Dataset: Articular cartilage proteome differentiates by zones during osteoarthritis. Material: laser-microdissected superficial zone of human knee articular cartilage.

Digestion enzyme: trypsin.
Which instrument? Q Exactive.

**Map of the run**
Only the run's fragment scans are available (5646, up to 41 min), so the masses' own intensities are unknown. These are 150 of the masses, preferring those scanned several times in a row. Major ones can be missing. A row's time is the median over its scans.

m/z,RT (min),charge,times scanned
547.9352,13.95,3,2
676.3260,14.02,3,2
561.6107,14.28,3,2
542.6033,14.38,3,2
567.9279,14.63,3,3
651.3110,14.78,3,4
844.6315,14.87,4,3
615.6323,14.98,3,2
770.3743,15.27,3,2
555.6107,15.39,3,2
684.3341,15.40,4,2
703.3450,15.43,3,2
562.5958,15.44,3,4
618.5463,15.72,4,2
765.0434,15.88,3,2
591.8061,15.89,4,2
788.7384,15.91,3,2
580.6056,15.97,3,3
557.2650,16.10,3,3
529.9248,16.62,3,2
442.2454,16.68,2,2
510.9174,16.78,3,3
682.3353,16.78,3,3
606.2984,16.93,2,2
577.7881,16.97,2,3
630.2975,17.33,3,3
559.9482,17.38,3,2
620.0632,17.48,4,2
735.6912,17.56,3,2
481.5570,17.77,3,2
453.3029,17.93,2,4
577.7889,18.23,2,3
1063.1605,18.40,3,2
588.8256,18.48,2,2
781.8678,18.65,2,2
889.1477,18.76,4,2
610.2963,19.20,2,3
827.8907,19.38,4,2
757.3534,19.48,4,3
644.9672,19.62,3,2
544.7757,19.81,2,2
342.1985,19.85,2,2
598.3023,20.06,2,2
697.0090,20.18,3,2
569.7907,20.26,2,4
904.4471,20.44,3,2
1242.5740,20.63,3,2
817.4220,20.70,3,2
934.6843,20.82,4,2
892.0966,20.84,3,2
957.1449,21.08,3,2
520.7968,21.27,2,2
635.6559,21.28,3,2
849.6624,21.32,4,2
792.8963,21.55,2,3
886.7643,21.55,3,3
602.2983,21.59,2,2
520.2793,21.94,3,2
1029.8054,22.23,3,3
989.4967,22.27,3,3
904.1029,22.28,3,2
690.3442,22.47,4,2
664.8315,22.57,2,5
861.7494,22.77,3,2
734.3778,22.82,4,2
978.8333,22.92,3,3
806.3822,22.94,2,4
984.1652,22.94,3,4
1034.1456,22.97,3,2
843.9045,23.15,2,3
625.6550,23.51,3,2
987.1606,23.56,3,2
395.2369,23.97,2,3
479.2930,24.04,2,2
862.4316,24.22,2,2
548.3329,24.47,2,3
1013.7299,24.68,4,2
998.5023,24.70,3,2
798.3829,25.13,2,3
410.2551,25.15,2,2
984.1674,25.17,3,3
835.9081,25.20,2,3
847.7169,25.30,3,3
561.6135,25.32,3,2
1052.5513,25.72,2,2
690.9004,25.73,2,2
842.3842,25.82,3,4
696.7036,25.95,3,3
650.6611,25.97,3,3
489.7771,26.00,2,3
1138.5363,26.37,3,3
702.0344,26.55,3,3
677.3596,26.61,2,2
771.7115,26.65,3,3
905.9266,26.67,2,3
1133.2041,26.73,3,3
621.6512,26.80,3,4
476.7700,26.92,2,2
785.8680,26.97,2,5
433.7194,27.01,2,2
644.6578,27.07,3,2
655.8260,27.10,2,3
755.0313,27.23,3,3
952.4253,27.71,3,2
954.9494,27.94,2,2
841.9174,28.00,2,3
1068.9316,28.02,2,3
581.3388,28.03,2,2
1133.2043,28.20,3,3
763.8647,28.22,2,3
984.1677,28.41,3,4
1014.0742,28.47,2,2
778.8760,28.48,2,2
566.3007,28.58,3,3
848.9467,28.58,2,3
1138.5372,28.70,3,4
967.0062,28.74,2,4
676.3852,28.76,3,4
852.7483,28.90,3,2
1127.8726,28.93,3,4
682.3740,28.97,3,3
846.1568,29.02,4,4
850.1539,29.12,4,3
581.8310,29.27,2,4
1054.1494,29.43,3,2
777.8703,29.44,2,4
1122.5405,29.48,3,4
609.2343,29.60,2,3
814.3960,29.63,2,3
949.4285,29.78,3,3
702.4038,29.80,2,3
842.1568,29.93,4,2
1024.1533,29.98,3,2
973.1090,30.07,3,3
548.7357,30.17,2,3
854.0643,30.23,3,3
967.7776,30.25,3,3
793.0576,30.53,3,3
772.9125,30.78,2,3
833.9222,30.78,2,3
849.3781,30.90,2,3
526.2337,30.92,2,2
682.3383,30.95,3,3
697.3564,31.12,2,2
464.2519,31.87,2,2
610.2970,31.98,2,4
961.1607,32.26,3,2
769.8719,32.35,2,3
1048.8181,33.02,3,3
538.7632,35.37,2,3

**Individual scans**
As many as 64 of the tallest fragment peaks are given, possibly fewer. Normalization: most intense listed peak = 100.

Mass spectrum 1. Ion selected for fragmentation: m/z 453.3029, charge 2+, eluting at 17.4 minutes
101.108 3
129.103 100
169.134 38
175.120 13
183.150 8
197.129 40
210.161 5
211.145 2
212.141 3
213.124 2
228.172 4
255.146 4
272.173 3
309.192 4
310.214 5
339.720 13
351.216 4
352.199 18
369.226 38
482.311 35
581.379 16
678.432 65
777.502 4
Labelled peaks: y(1) at 175.120; y(2) at 272.173; y(3) at 369.226; y(4) at 482.311; y(5) at 581.379; y(6) at 678.432; y(6)^2 at 339.720; y(7) at 777.502; b(2) at 228.172; y(2)-17 at 255.146; y(3)-18 at 351.216; y(3)-17 at 352.199; b(2)-18 at 210.161; b(2)-17 at 211.145; a(1) at 101.108; int(VP-28) at 169.134; int(VP) at 197.129; int(PVI) at 310.214
Rank 1: KVPVIPPR
Match confidence: 99%
Other possibilities: n/a

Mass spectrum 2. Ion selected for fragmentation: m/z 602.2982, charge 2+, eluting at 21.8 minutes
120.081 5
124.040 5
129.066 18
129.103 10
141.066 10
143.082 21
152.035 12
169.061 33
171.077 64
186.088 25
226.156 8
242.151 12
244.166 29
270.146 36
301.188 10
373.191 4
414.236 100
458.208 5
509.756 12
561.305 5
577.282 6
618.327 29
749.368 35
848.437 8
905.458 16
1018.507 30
Labelled peaks: y(2) at 244.166; y(3) at 301.188; y(4) at 414.236; y(5) at 561.305; y(6) at 618.327; y(7) at 749.368; y(8) at 848.437; y(9) at 905.458; y(10) at 1018.507; y(10)^2 at 509.756; b(2) at 186.088; y(1)-18 at 129.103; y(2)-18 at 226.156; b(2)-17 at 169.061; int(P[+15.9949]G-28) at 143.082; int(P[+15.9949]G) at 171.077; int(P[+15.9949]GV) at 270.146; int(P[+15.9949]GVMG) at 458.208; imm. F at 120.081
Rank 1: GQP[+15.9949]GVMGFP[+15.9949]GPK
Match confidence: 90%
Other possibilities: n/a

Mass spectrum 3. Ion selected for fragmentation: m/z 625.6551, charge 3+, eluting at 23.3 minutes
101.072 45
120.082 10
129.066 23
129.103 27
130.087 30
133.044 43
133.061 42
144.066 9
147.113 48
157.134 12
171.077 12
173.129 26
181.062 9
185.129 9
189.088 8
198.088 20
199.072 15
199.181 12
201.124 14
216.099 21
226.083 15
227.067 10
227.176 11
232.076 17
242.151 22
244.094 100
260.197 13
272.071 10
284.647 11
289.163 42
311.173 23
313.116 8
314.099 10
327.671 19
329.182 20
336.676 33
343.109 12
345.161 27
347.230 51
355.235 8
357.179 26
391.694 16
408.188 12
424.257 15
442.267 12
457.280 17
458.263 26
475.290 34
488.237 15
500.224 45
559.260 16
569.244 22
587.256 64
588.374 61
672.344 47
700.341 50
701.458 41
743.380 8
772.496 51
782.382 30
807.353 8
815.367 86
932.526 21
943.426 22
Labelled peaks: y(1) at 147.113; y(2) at 260.197; y(3) at 347.230; y(4) at 475.290; y(5) at 588.374; y(6) at 701.458; y(7) at 772.496; y(8) at 932.526; b(5) at 500.224; b(6) at 587.256; b(7) at 700.341; b(8) at 815.367; b(8)^2 at 408.188; b(9) at 943.426; y(1)-18 at 129.103; y(1)-17 at 130.087; y(4)-18 at 457.280; y(4)-17 at 458.263; b(6)-18 at 569.244; a(6) at 559.260; a(7) at 672.344; int(AL-28) at 157.134; int(SI-28) at 173.129; int(AL) at 185.129; int(QS-18) at 198.088; int(LI-28) at 199.181; int(SI) at 201.124; int(QS) at 216.099; int(LI) at 227.176; int(C[+57.0215]A) at 232.076; int(IQ) at 242.151; int(DQ) at 244.094; int(IQS-18) at 311.173; int(IQS) at 329.182; int(C[+57.0215]AL) at 345.161; int(LIQ) at 355.235; int(IDQ) at 357.179; int(LIQS) at 442.267; imm. Q at 101.072; imm. C(cam) at 133.044
Rank 1: GNRGDSIDQC[+57.0215]ALIQSIK
Match confidence: 99%
Other possibilities: n/a

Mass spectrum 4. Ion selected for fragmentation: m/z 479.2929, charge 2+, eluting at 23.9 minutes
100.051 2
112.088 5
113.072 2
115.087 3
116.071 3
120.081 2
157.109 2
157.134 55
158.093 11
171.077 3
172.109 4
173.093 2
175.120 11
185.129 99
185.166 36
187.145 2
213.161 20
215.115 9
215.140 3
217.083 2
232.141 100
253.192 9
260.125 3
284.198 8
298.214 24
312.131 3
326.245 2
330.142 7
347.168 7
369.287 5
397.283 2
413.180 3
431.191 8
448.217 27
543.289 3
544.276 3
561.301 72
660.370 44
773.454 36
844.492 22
Labelled peaks: y(1) at 175.120; y(2) at 232.141; y(3) at 347.168; y(4) at 448.217; y(5) at 561.301; y(6) at 660.370; y(7) at 773.454; y(8) at 844.492; b(2) at 185.129; b(3) at 298.214; b(4) at 397.283; y(1)-18 at 157.109; y(1)-17 at 158.093; y(2)-17 at 215.115; y(3)-17 at 330.142; y(4)-17 at 431.191; y(5)-18 at 543.289; y(5)-17 at 544.276; a(2) at 157.134; a(4) at 369.287; int(LV-28) at 185.166; int(IT-28) at 187.145; int(LV) at 213.161; int(IT) at 215.140; int(TD) at 217.083; int(ALV) at 284.198; int(LVI) at 326.245; imm. R-17 at 112.088
Rank 1: IALVITDGR
Match confidence: 99%
Other possibilities: n/a

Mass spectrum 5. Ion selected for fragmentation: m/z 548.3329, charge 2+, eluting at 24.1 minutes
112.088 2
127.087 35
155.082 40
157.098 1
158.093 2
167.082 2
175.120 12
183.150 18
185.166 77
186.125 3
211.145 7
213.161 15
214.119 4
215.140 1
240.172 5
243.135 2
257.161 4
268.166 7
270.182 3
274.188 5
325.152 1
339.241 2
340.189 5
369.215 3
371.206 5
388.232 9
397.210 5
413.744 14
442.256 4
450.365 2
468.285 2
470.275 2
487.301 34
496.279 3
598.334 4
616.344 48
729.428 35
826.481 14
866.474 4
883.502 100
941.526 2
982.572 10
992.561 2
Labelled peaks: y(1) at 175.120; y(2) at 274.188; y(3) at 388.232; y(4) at 487.301; y(5) at 616.344; y(6) at 729.428; y(7) at 826.481; y(7)^2 at 413.744; y(8) at 883.502; y(8)^2 at 442.256; y(9) at 982.572; b(2) at 213.161; b(3) at 270.182; y(1)-17 at 158.093; y(2)-17 at 257.161; y(3)-17 at 371.206; y(4)-17 at 470.275; y(5)-18 at 598.334; y(8)-17 at 866.474; a(2) at 185.166; int(GP-28) at 127.087; int(GP) at 155.082; int(VG) at 157.098; int(PL-28) at 183.150; int(VN-28) at 186.125; int(PL) at 211.145; int(VN) at 214.119; int(LE-28) at 215.140; int(LE) at 243.135; int(GPL) at 268.166; int(PLE) at 340.189; int(GPLE) at 397.210; imm. R-17 at 112.088
Rank 1: IVGPLEVNVR
Match confidence: 99%
Other possibilities: n/a

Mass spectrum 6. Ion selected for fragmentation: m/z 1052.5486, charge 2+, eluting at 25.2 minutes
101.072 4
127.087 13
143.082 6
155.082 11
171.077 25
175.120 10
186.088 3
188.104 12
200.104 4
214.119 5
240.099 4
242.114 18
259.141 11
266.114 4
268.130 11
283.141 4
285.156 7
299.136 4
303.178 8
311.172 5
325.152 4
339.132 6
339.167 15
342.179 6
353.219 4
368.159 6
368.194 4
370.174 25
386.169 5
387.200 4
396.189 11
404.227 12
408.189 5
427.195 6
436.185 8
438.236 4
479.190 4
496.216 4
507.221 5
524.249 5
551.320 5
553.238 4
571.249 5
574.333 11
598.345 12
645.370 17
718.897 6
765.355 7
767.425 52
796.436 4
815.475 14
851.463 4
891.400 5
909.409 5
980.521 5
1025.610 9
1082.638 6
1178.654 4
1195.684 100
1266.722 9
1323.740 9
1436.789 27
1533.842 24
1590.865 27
Labelled peaks: y(1) at 175.120; y(3) at 303.178; y(4) at 404.227; y(6) at 574.333; y(7) at 645.370; y(9) at 815.475; y(11) at 1025.610; y(12) at 1082.638; y(13) at 1195.684; y(13)^2 at 598.345; y(14) at 1266.722; y(15) at 1323.740; y(16) at 1436.789; y(16)^2 at 718.897; y(17) at 1533.842; y(17)^2 at 767.425; y(18) at 1590.865; y(22)^2 at 980.521; b(5) at 386.169; b(7) at 571.249; b(11) at 909.409; y(4)-17 at 387.200; y(13)-17 at 1178.654; b(3)-18 at 240.099; b(5)-18 at 368.159; b(6)-18 at 496.216; b(7)-18 at 553.238; b(11)-18 at 891.400; int(GP-28) at 127.087; int(P[+15.9949]G-28) at 143.082; int(GP) at 155.082; int(P[+15.9949]G) at 171.077; int(QG) at 186.088; int(AQ) at 200.104; int(P[+15.9949]GA) at 242.114; int(GPP[+15.9949]) at 268.130; int(QGP) at 283.141; int(GAP[+15.9949]G) at 299.136; int(GPP[+15.9949]G) at 325.152; int(PP[+15.9949]GA) at 339.167; int(P[+15.9949]GAQ) at 370.174; int(QGPP[+15.9949]) at 396.189; int(P[+15.9949]GAQG) at 427.195; int(P[+15.9949]GPLG) at 438.236; int(P[+15.9949]GAQGP) at 524.249; int(P[+15.9949]GPLGI) at 551.320; imm. Q at 101.072
Rank 1: GSP[+15.9949]GAQGPP[+15.9949]GAP[+15.9949]GPLGIAGITGAR
Match confidence: 65%
Other possibilities: other (35%)

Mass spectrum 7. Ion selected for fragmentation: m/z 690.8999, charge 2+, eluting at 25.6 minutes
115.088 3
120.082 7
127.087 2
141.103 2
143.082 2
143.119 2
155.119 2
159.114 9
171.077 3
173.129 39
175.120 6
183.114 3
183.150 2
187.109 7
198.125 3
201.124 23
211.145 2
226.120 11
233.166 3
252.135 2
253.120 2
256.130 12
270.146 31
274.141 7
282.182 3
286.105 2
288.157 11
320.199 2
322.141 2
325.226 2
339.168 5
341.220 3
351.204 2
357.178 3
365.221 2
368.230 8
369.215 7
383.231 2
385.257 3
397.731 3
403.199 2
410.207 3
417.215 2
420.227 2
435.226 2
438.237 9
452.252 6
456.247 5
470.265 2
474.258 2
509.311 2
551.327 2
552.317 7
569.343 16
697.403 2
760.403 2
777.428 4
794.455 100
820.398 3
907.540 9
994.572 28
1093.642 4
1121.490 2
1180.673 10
Labelled peaks: y(1) at 175.120; y(3) at 385.257; y(5) at 569.343; y(6) at 697.403; y(7) at 794.455; y(7)^2 at 397.731; y(8) at 907.540; y(9) at 994.572; y(10) at 1093.642; y(11) at 1180.673; b(2) at 201.124; b(3) at 288.157; b(5) at 474.258; y(3)-17 at 368.230; y(5)-18 at 551.327; y(5)-17 at 552.317; y(7)-17 at 777.428; b(2)-18 at 183.114; b(3)-18 at 270.146; b(4)-18 at 369.215; b(5)-18 at 456.247; a(2) at 173.129; int(SV-28) at 159.114; int(IP-28) at 183.150; int(SV) at 187.109; int(PQ-28) at 198.125; int(IP) at 211.145; int(PQ) at 226.120; int(SVS-18) at 256.130; int(SVS) at 274.141; int(PQPS) at 410.207
Rank 1: SLSVSIPQPSPLR
Match confidence: 99%
Other possibilities: n/a

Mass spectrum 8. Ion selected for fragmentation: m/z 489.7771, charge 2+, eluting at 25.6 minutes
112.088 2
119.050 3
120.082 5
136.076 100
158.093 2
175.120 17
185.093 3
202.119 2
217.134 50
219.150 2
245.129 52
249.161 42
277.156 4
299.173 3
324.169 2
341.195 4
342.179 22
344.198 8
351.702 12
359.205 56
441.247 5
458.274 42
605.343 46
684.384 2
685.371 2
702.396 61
Labelled peaks: y(1) at 175.120; y(3) at 359.205; y(4) at 458.274; y(5) at 605.343; y(6) at 702.396; y(6)^2 at 351.702; b(2) at 277.156; y(1)-17 at 158.093; y(3)-18 at 341.195; y(3)-17 at 342.179; y(4)-17 at 441.247; y(6)-18 at 684.384; y(6)-17 at 685.371; a(2) at 249.161; int(PS) at 185.093; int(PF-28) at 217.134; int(PF) at 245.129; int(PFV) at 344.198; imm. R-17 at 112.088; imm. F at 120.082; imm. Y at 136.076
Rank 1: YLPFVPSR
Match confidence: 99%
Other possibilities: n/a

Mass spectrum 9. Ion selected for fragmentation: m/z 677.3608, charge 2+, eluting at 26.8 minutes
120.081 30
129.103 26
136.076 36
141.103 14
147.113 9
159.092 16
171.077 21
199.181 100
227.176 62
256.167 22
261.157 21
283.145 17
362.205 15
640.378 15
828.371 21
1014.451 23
Labelled peaks: y(1) at 147.113; y(2) at 261.157; y(3) at 362.205; y(7) at 828.371; y(8) at 1014.451; b(2) at 227.176; y(1)-18 at 129.103; a(2) at 199.181; imm. Y at 136.076; imm. W at 159.092
Rank 1: LIIWDSYTTNK
Match confidence: 99%
Other possibilities: n/a

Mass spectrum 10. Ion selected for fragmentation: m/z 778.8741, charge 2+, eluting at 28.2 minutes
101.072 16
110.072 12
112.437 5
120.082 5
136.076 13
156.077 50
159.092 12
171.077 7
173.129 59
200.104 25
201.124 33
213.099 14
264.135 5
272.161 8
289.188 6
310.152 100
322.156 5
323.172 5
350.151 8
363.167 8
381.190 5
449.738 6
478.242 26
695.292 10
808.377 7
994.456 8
Labelled peaks: y(1) at 156.077; y(2) at 213.099; y(3) at 310.152; y(4) at 381.190; y(5) at 478.242; y(7) at 695.292; y(8) at 808.377; y(9) at 994.456; b(2) at 201.124; b(3) at 272.161; a(2) at 173.129; int(AQ) at 200.104; int(YW-28) at 322.156; int(PAPG) at 323.172; int(YW) at 350.151; int(AQY) at 363.167; imm. Q at 101.072; imm. H at 110.072; imm. Y at 136.076; imm. W at 159.092
Rank 1: SIAQYWLGC[+57.0215]PAPGH
Match confidence: 99%
Other possibilities: n/a

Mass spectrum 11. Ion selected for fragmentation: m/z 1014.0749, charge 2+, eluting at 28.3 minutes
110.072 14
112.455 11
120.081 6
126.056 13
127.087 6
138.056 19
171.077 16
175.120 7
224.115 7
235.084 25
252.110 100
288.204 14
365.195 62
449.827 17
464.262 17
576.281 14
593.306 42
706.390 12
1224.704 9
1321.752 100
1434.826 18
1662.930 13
Labelled peaks: y(1) at 175.120; y(2) at 288.204; y(11) at 1224.704; y(12) at 1321.752; y(13) at 1434.826; b(2) at 252.110; b(3) at 365.195; b(4) at 464.262; b(5) at 593.306; b(6) at 706.390; b(2)-17 at 235.084; b(5)-17 at 576.281; a(2) at 224.115; imm. H at 110.072
Rank 1: NHLVEIPPNLPSSLVELR
Match confidence: 90%
Other possibilities: n/a

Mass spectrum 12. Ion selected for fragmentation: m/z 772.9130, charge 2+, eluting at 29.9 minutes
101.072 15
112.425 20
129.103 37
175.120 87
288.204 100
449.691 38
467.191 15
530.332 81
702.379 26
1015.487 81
Labelled peaks: y(1) at 175.120; y(2) at 288.204; y(4) at 530.332; b(9) at 1015.487; imm. Q at 101.072
Rank 1: YGFQYISVGELLR
Match confidence: 70%
Other possibilities: other (30%)

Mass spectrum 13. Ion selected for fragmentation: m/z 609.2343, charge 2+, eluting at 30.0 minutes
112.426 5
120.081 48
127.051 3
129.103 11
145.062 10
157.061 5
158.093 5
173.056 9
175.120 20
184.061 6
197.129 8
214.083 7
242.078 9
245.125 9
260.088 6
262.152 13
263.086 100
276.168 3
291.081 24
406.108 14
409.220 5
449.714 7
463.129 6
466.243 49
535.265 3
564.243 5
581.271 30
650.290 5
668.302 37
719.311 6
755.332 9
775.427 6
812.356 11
Labelled peaks: y(1) at 175.120; y(2) at 262.152; y(3) at 409.220; y(4) at 466.243; y(5) at 581.271; y(6) at 668.302; y(7) at 755.332; y(8) at 812.356; b(2) at 291.081; b(3) at 406.108; b(4) at 463.129; y(1)-17 at 158.093; y(2)-17 at 245.125; y(5)-17 at 564.243; y(6)-18 at 650.290; a(2) at 263.086; int(GS-18) at 127.051; int(GS) at 145.062; int(DG) at 173.056; int(DGS-18) at 242.078; int(DGS) at 260.088; imm. F at 120.081
Rank 1: C[+39.9949]FDGSSDGFSR
Match confidence: 75%
Other possibilities: other (25%)

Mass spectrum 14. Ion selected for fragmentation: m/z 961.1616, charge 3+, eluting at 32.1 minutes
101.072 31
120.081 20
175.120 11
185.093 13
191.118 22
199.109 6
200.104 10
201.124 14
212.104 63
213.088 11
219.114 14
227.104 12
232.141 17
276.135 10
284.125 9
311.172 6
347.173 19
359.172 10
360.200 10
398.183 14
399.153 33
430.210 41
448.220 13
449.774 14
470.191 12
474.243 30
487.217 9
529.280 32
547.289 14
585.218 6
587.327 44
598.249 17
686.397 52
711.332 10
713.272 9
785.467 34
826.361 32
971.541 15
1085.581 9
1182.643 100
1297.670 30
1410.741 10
Labelled peaks: y(1) at 175.120; y(2) at 232.141; y(3) at 360.200; y(4) at 474.243; y(5) at 587.327; y(6) at 686.397; y(7) at 785.467; y(8) at 971.541; y(9) at 1085.581; y(10) at 1182.643; y(11) at 1297.670; y(12) at 1410.741; b(2) at 219.114; b(3) at 347.173; b(4) at 448.220; b(5) at 547.289; b(4)-18 at 430.210; b(5)-18 at 529.280; a(2) at 191.118; int(DP-28) at 185.093; int(PE-28) at 199.109; int(AQ) at 200.104; int(TV) at 201.124; int(PN) at 212.104; int(DP) at 213.088; int(PE) at 227.104; int(FQ) at 276.135; int(PEG) at 284.125; int(PNW) at 398.183; int(DPEG) at 399.153; int(PEGDA) at 470.191; int(PEGDAQ) at 598.249; imm. Q at 101.072; imm. F at 120.081
Rank 1: AFQTVVLDPEGDAQIDPNWVVLNQGR
Match confidence: 99%
Other possibilities: n/a

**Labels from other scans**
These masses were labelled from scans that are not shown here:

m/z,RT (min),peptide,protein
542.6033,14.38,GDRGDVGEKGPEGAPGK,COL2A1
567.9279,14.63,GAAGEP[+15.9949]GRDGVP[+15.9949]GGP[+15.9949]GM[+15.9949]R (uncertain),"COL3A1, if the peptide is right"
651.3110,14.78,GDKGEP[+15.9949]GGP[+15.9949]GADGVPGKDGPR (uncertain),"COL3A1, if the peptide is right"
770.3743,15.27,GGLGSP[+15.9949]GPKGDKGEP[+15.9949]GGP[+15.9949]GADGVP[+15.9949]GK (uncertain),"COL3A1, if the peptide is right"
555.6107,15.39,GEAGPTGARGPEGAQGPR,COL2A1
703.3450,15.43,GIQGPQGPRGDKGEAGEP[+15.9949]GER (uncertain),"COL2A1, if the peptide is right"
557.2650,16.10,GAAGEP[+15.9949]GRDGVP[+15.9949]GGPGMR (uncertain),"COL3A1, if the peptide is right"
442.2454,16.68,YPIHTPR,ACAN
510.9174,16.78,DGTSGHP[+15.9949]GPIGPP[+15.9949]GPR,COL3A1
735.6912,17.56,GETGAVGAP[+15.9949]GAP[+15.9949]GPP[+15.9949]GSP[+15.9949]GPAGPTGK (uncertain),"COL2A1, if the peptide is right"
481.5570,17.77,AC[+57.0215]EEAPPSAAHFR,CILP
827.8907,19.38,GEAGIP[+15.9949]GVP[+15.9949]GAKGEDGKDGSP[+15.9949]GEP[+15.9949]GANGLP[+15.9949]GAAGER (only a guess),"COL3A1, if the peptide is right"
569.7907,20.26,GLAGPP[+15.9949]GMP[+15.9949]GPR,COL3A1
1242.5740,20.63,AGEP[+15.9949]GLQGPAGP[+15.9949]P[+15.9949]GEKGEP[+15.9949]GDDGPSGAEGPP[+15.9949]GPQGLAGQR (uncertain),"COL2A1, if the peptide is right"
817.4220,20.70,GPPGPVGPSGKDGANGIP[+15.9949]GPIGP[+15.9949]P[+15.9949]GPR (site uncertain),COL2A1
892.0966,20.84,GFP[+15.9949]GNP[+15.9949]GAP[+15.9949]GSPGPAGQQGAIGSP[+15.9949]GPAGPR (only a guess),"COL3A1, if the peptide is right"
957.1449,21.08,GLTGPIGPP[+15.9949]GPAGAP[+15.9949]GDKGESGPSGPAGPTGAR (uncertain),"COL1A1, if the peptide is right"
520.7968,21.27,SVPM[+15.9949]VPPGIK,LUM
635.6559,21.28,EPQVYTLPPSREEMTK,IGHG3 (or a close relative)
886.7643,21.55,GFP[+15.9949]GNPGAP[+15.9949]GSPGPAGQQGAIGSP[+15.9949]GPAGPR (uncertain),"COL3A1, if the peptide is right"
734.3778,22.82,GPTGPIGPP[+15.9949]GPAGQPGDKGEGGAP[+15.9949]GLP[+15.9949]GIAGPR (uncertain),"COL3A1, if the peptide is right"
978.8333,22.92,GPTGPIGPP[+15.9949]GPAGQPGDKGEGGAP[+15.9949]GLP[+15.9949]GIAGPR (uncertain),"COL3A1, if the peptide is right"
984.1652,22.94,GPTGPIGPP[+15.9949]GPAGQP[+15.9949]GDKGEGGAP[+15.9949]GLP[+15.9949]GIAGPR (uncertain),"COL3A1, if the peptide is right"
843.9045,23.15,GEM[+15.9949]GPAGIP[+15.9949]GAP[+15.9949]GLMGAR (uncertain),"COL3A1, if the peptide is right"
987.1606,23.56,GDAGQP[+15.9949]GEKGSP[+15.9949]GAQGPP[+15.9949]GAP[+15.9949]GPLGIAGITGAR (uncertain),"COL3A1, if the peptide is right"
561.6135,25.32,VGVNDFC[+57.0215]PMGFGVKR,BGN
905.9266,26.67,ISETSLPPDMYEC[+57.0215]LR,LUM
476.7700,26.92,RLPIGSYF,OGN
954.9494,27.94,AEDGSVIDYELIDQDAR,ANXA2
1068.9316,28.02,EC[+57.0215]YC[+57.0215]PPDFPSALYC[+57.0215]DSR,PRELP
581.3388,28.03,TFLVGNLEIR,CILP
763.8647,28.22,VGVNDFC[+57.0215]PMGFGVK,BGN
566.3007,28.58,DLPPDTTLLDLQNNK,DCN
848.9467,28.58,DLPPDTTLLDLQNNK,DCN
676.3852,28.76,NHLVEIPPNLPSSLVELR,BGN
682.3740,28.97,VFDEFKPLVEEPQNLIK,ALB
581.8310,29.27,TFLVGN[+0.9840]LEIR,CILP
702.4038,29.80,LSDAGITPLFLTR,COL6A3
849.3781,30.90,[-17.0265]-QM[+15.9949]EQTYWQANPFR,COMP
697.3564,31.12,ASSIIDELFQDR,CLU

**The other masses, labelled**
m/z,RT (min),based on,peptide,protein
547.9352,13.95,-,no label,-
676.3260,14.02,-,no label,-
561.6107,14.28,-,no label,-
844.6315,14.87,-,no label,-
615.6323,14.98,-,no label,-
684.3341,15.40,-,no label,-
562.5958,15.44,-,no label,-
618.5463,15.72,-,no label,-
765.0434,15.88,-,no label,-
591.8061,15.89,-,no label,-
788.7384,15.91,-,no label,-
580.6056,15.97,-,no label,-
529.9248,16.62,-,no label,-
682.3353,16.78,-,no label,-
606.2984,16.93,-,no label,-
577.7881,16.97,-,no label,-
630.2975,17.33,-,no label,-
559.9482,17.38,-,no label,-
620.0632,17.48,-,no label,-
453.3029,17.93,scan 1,KVPVIPPR,PRELP
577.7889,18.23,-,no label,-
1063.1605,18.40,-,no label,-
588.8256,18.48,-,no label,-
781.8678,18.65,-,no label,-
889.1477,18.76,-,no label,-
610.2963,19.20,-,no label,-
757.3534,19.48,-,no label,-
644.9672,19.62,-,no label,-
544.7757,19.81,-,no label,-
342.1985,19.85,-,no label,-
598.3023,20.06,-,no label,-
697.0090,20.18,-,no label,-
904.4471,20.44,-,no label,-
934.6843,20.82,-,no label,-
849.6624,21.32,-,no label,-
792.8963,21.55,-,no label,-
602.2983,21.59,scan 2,GQP[+15.9949]GVMGFP[+15.9949]GPK,COL2A1 (or a close relative)
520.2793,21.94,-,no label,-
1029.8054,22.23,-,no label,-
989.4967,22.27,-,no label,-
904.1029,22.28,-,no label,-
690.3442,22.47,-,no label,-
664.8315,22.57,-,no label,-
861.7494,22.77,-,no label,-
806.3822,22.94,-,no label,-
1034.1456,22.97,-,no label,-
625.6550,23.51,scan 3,GNRGDSIDQC[+57.0215]ALIQSIK,COL6A3
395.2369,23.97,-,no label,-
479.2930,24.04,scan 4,IALVITDGR,COL6A1
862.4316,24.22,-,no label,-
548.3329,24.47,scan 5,IVGPLEVNVR,CILP
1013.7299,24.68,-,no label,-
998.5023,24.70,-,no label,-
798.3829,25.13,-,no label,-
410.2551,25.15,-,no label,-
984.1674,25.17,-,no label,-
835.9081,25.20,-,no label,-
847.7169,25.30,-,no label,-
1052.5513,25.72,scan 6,GSP[+15.9949]GAQGPP[+15.9949]GAP[+15.9949]GPLGIAGITGAR (uncertain),"COL3A1, if the peptide is right"
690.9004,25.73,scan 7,SLSVSIPQPSPLR,ACAN
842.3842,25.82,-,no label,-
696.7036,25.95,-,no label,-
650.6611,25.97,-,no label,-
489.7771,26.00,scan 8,YLPFVPSR,FMOD
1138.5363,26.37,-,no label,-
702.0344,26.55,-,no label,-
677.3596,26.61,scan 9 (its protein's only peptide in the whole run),LIIWDSYTTNK,GNB2 (or a close relative) (rests on one peptide)
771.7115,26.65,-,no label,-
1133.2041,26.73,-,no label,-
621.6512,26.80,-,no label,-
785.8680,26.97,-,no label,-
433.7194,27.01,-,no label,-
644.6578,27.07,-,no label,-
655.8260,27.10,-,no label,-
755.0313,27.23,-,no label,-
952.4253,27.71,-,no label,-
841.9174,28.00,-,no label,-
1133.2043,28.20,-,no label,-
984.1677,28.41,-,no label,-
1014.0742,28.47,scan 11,NHLVEIPPNLPSSLVELR,BGN
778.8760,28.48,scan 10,SIAQYWLGC[+57.0215]PAPGH,VTN
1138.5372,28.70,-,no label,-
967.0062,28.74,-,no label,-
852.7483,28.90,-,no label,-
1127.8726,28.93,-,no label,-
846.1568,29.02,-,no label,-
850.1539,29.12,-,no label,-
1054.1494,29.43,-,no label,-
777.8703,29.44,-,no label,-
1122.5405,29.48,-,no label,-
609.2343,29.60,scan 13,C[+39.9949]FDGSSDGFSR (uncertain),"CILP2, if the peptide is right"
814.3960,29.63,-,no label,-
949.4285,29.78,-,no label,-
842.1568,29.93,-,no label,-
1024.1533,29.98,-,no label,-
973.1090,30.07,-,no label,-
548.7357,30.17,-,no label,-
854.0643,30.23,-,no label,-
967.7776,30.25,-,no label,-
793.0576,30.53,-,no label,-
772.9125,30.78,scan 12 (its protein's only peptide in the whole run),YGFQYISVGELLR (uncertain),"AK5, if the peptide is right (rests on one peptide)"
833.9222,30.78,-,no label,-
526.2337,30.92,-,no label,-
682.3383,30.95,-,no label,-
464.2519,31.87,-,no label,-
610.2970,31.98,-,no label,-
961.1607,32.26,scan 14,AFQTVVLDPEGDAQIDPNWVVLNQGR,COMP
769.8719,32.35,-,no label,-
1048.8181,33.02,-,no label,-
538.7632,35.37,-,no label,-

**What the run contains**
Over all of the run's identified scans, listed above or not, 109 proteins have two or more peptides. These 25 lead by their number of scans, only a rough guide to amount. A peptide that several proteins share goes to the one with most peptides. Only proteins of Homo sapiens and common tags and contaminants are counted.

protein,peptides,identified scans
"Collagen alpha-1(II) chain (COL2A1, P02458)",68,161
"Collagen alpha-1(III) chain (COL3A1, P02461)",49,129
"Collagen alpha-3(VI) chain (COL6A3, P12111)",81,112
"Cartilage oligomeric matrix protein (COMP, P49747)",40,90
"Cartilage intermediate layer protein 1 (CILP, O75339)",31,64
"Aggrecan core protein (ACAN, P16112)",34,60
"Fibronectin (FN1, P02751)",38,53
"Albumin (ALB, P02768)",34,52
"Biglycan (BGN, P21810)",22,49
"Decorin (DCN, P07585)",23,42
"Collagen alpha-1(XII) chain (COL12A1, Q99715)",37,41
"Collagen alpha-1(I) chain (COL1A1, P02452)",23,40
"Vimentin (VIM, P08670)",28,36
"Thrombospondin-1 (THBS1, P07996)",28,35
"Tenascin-X (TNXB, P22105)",32,34
"Cartilage intermediate layer protein 2 (CILP2, Q8IUL8)",21,33
"Collagen alpha-2(VI) chain (COL6A2, P12110)",17,33
"Collagen alpha-1(VI) chain (COL6A1, P12109)",15,29
"Prolargin (PRELP, P51888)",15,29
"Collagen alpha-2(I) chain (COL1A2, P08123)",15,21
"Lumican (LUM, P51884)",10,20
"Fibrillin-1 (FBN1, P35555)",16,17
"Annexin A2 (ANXA2, P07355)",15,17
"Fibromodulin (FMOD, Q06828)",8,16
"Hyaluronan and proteoglycan link protein 1 (HAPLN1, P10915)",12,14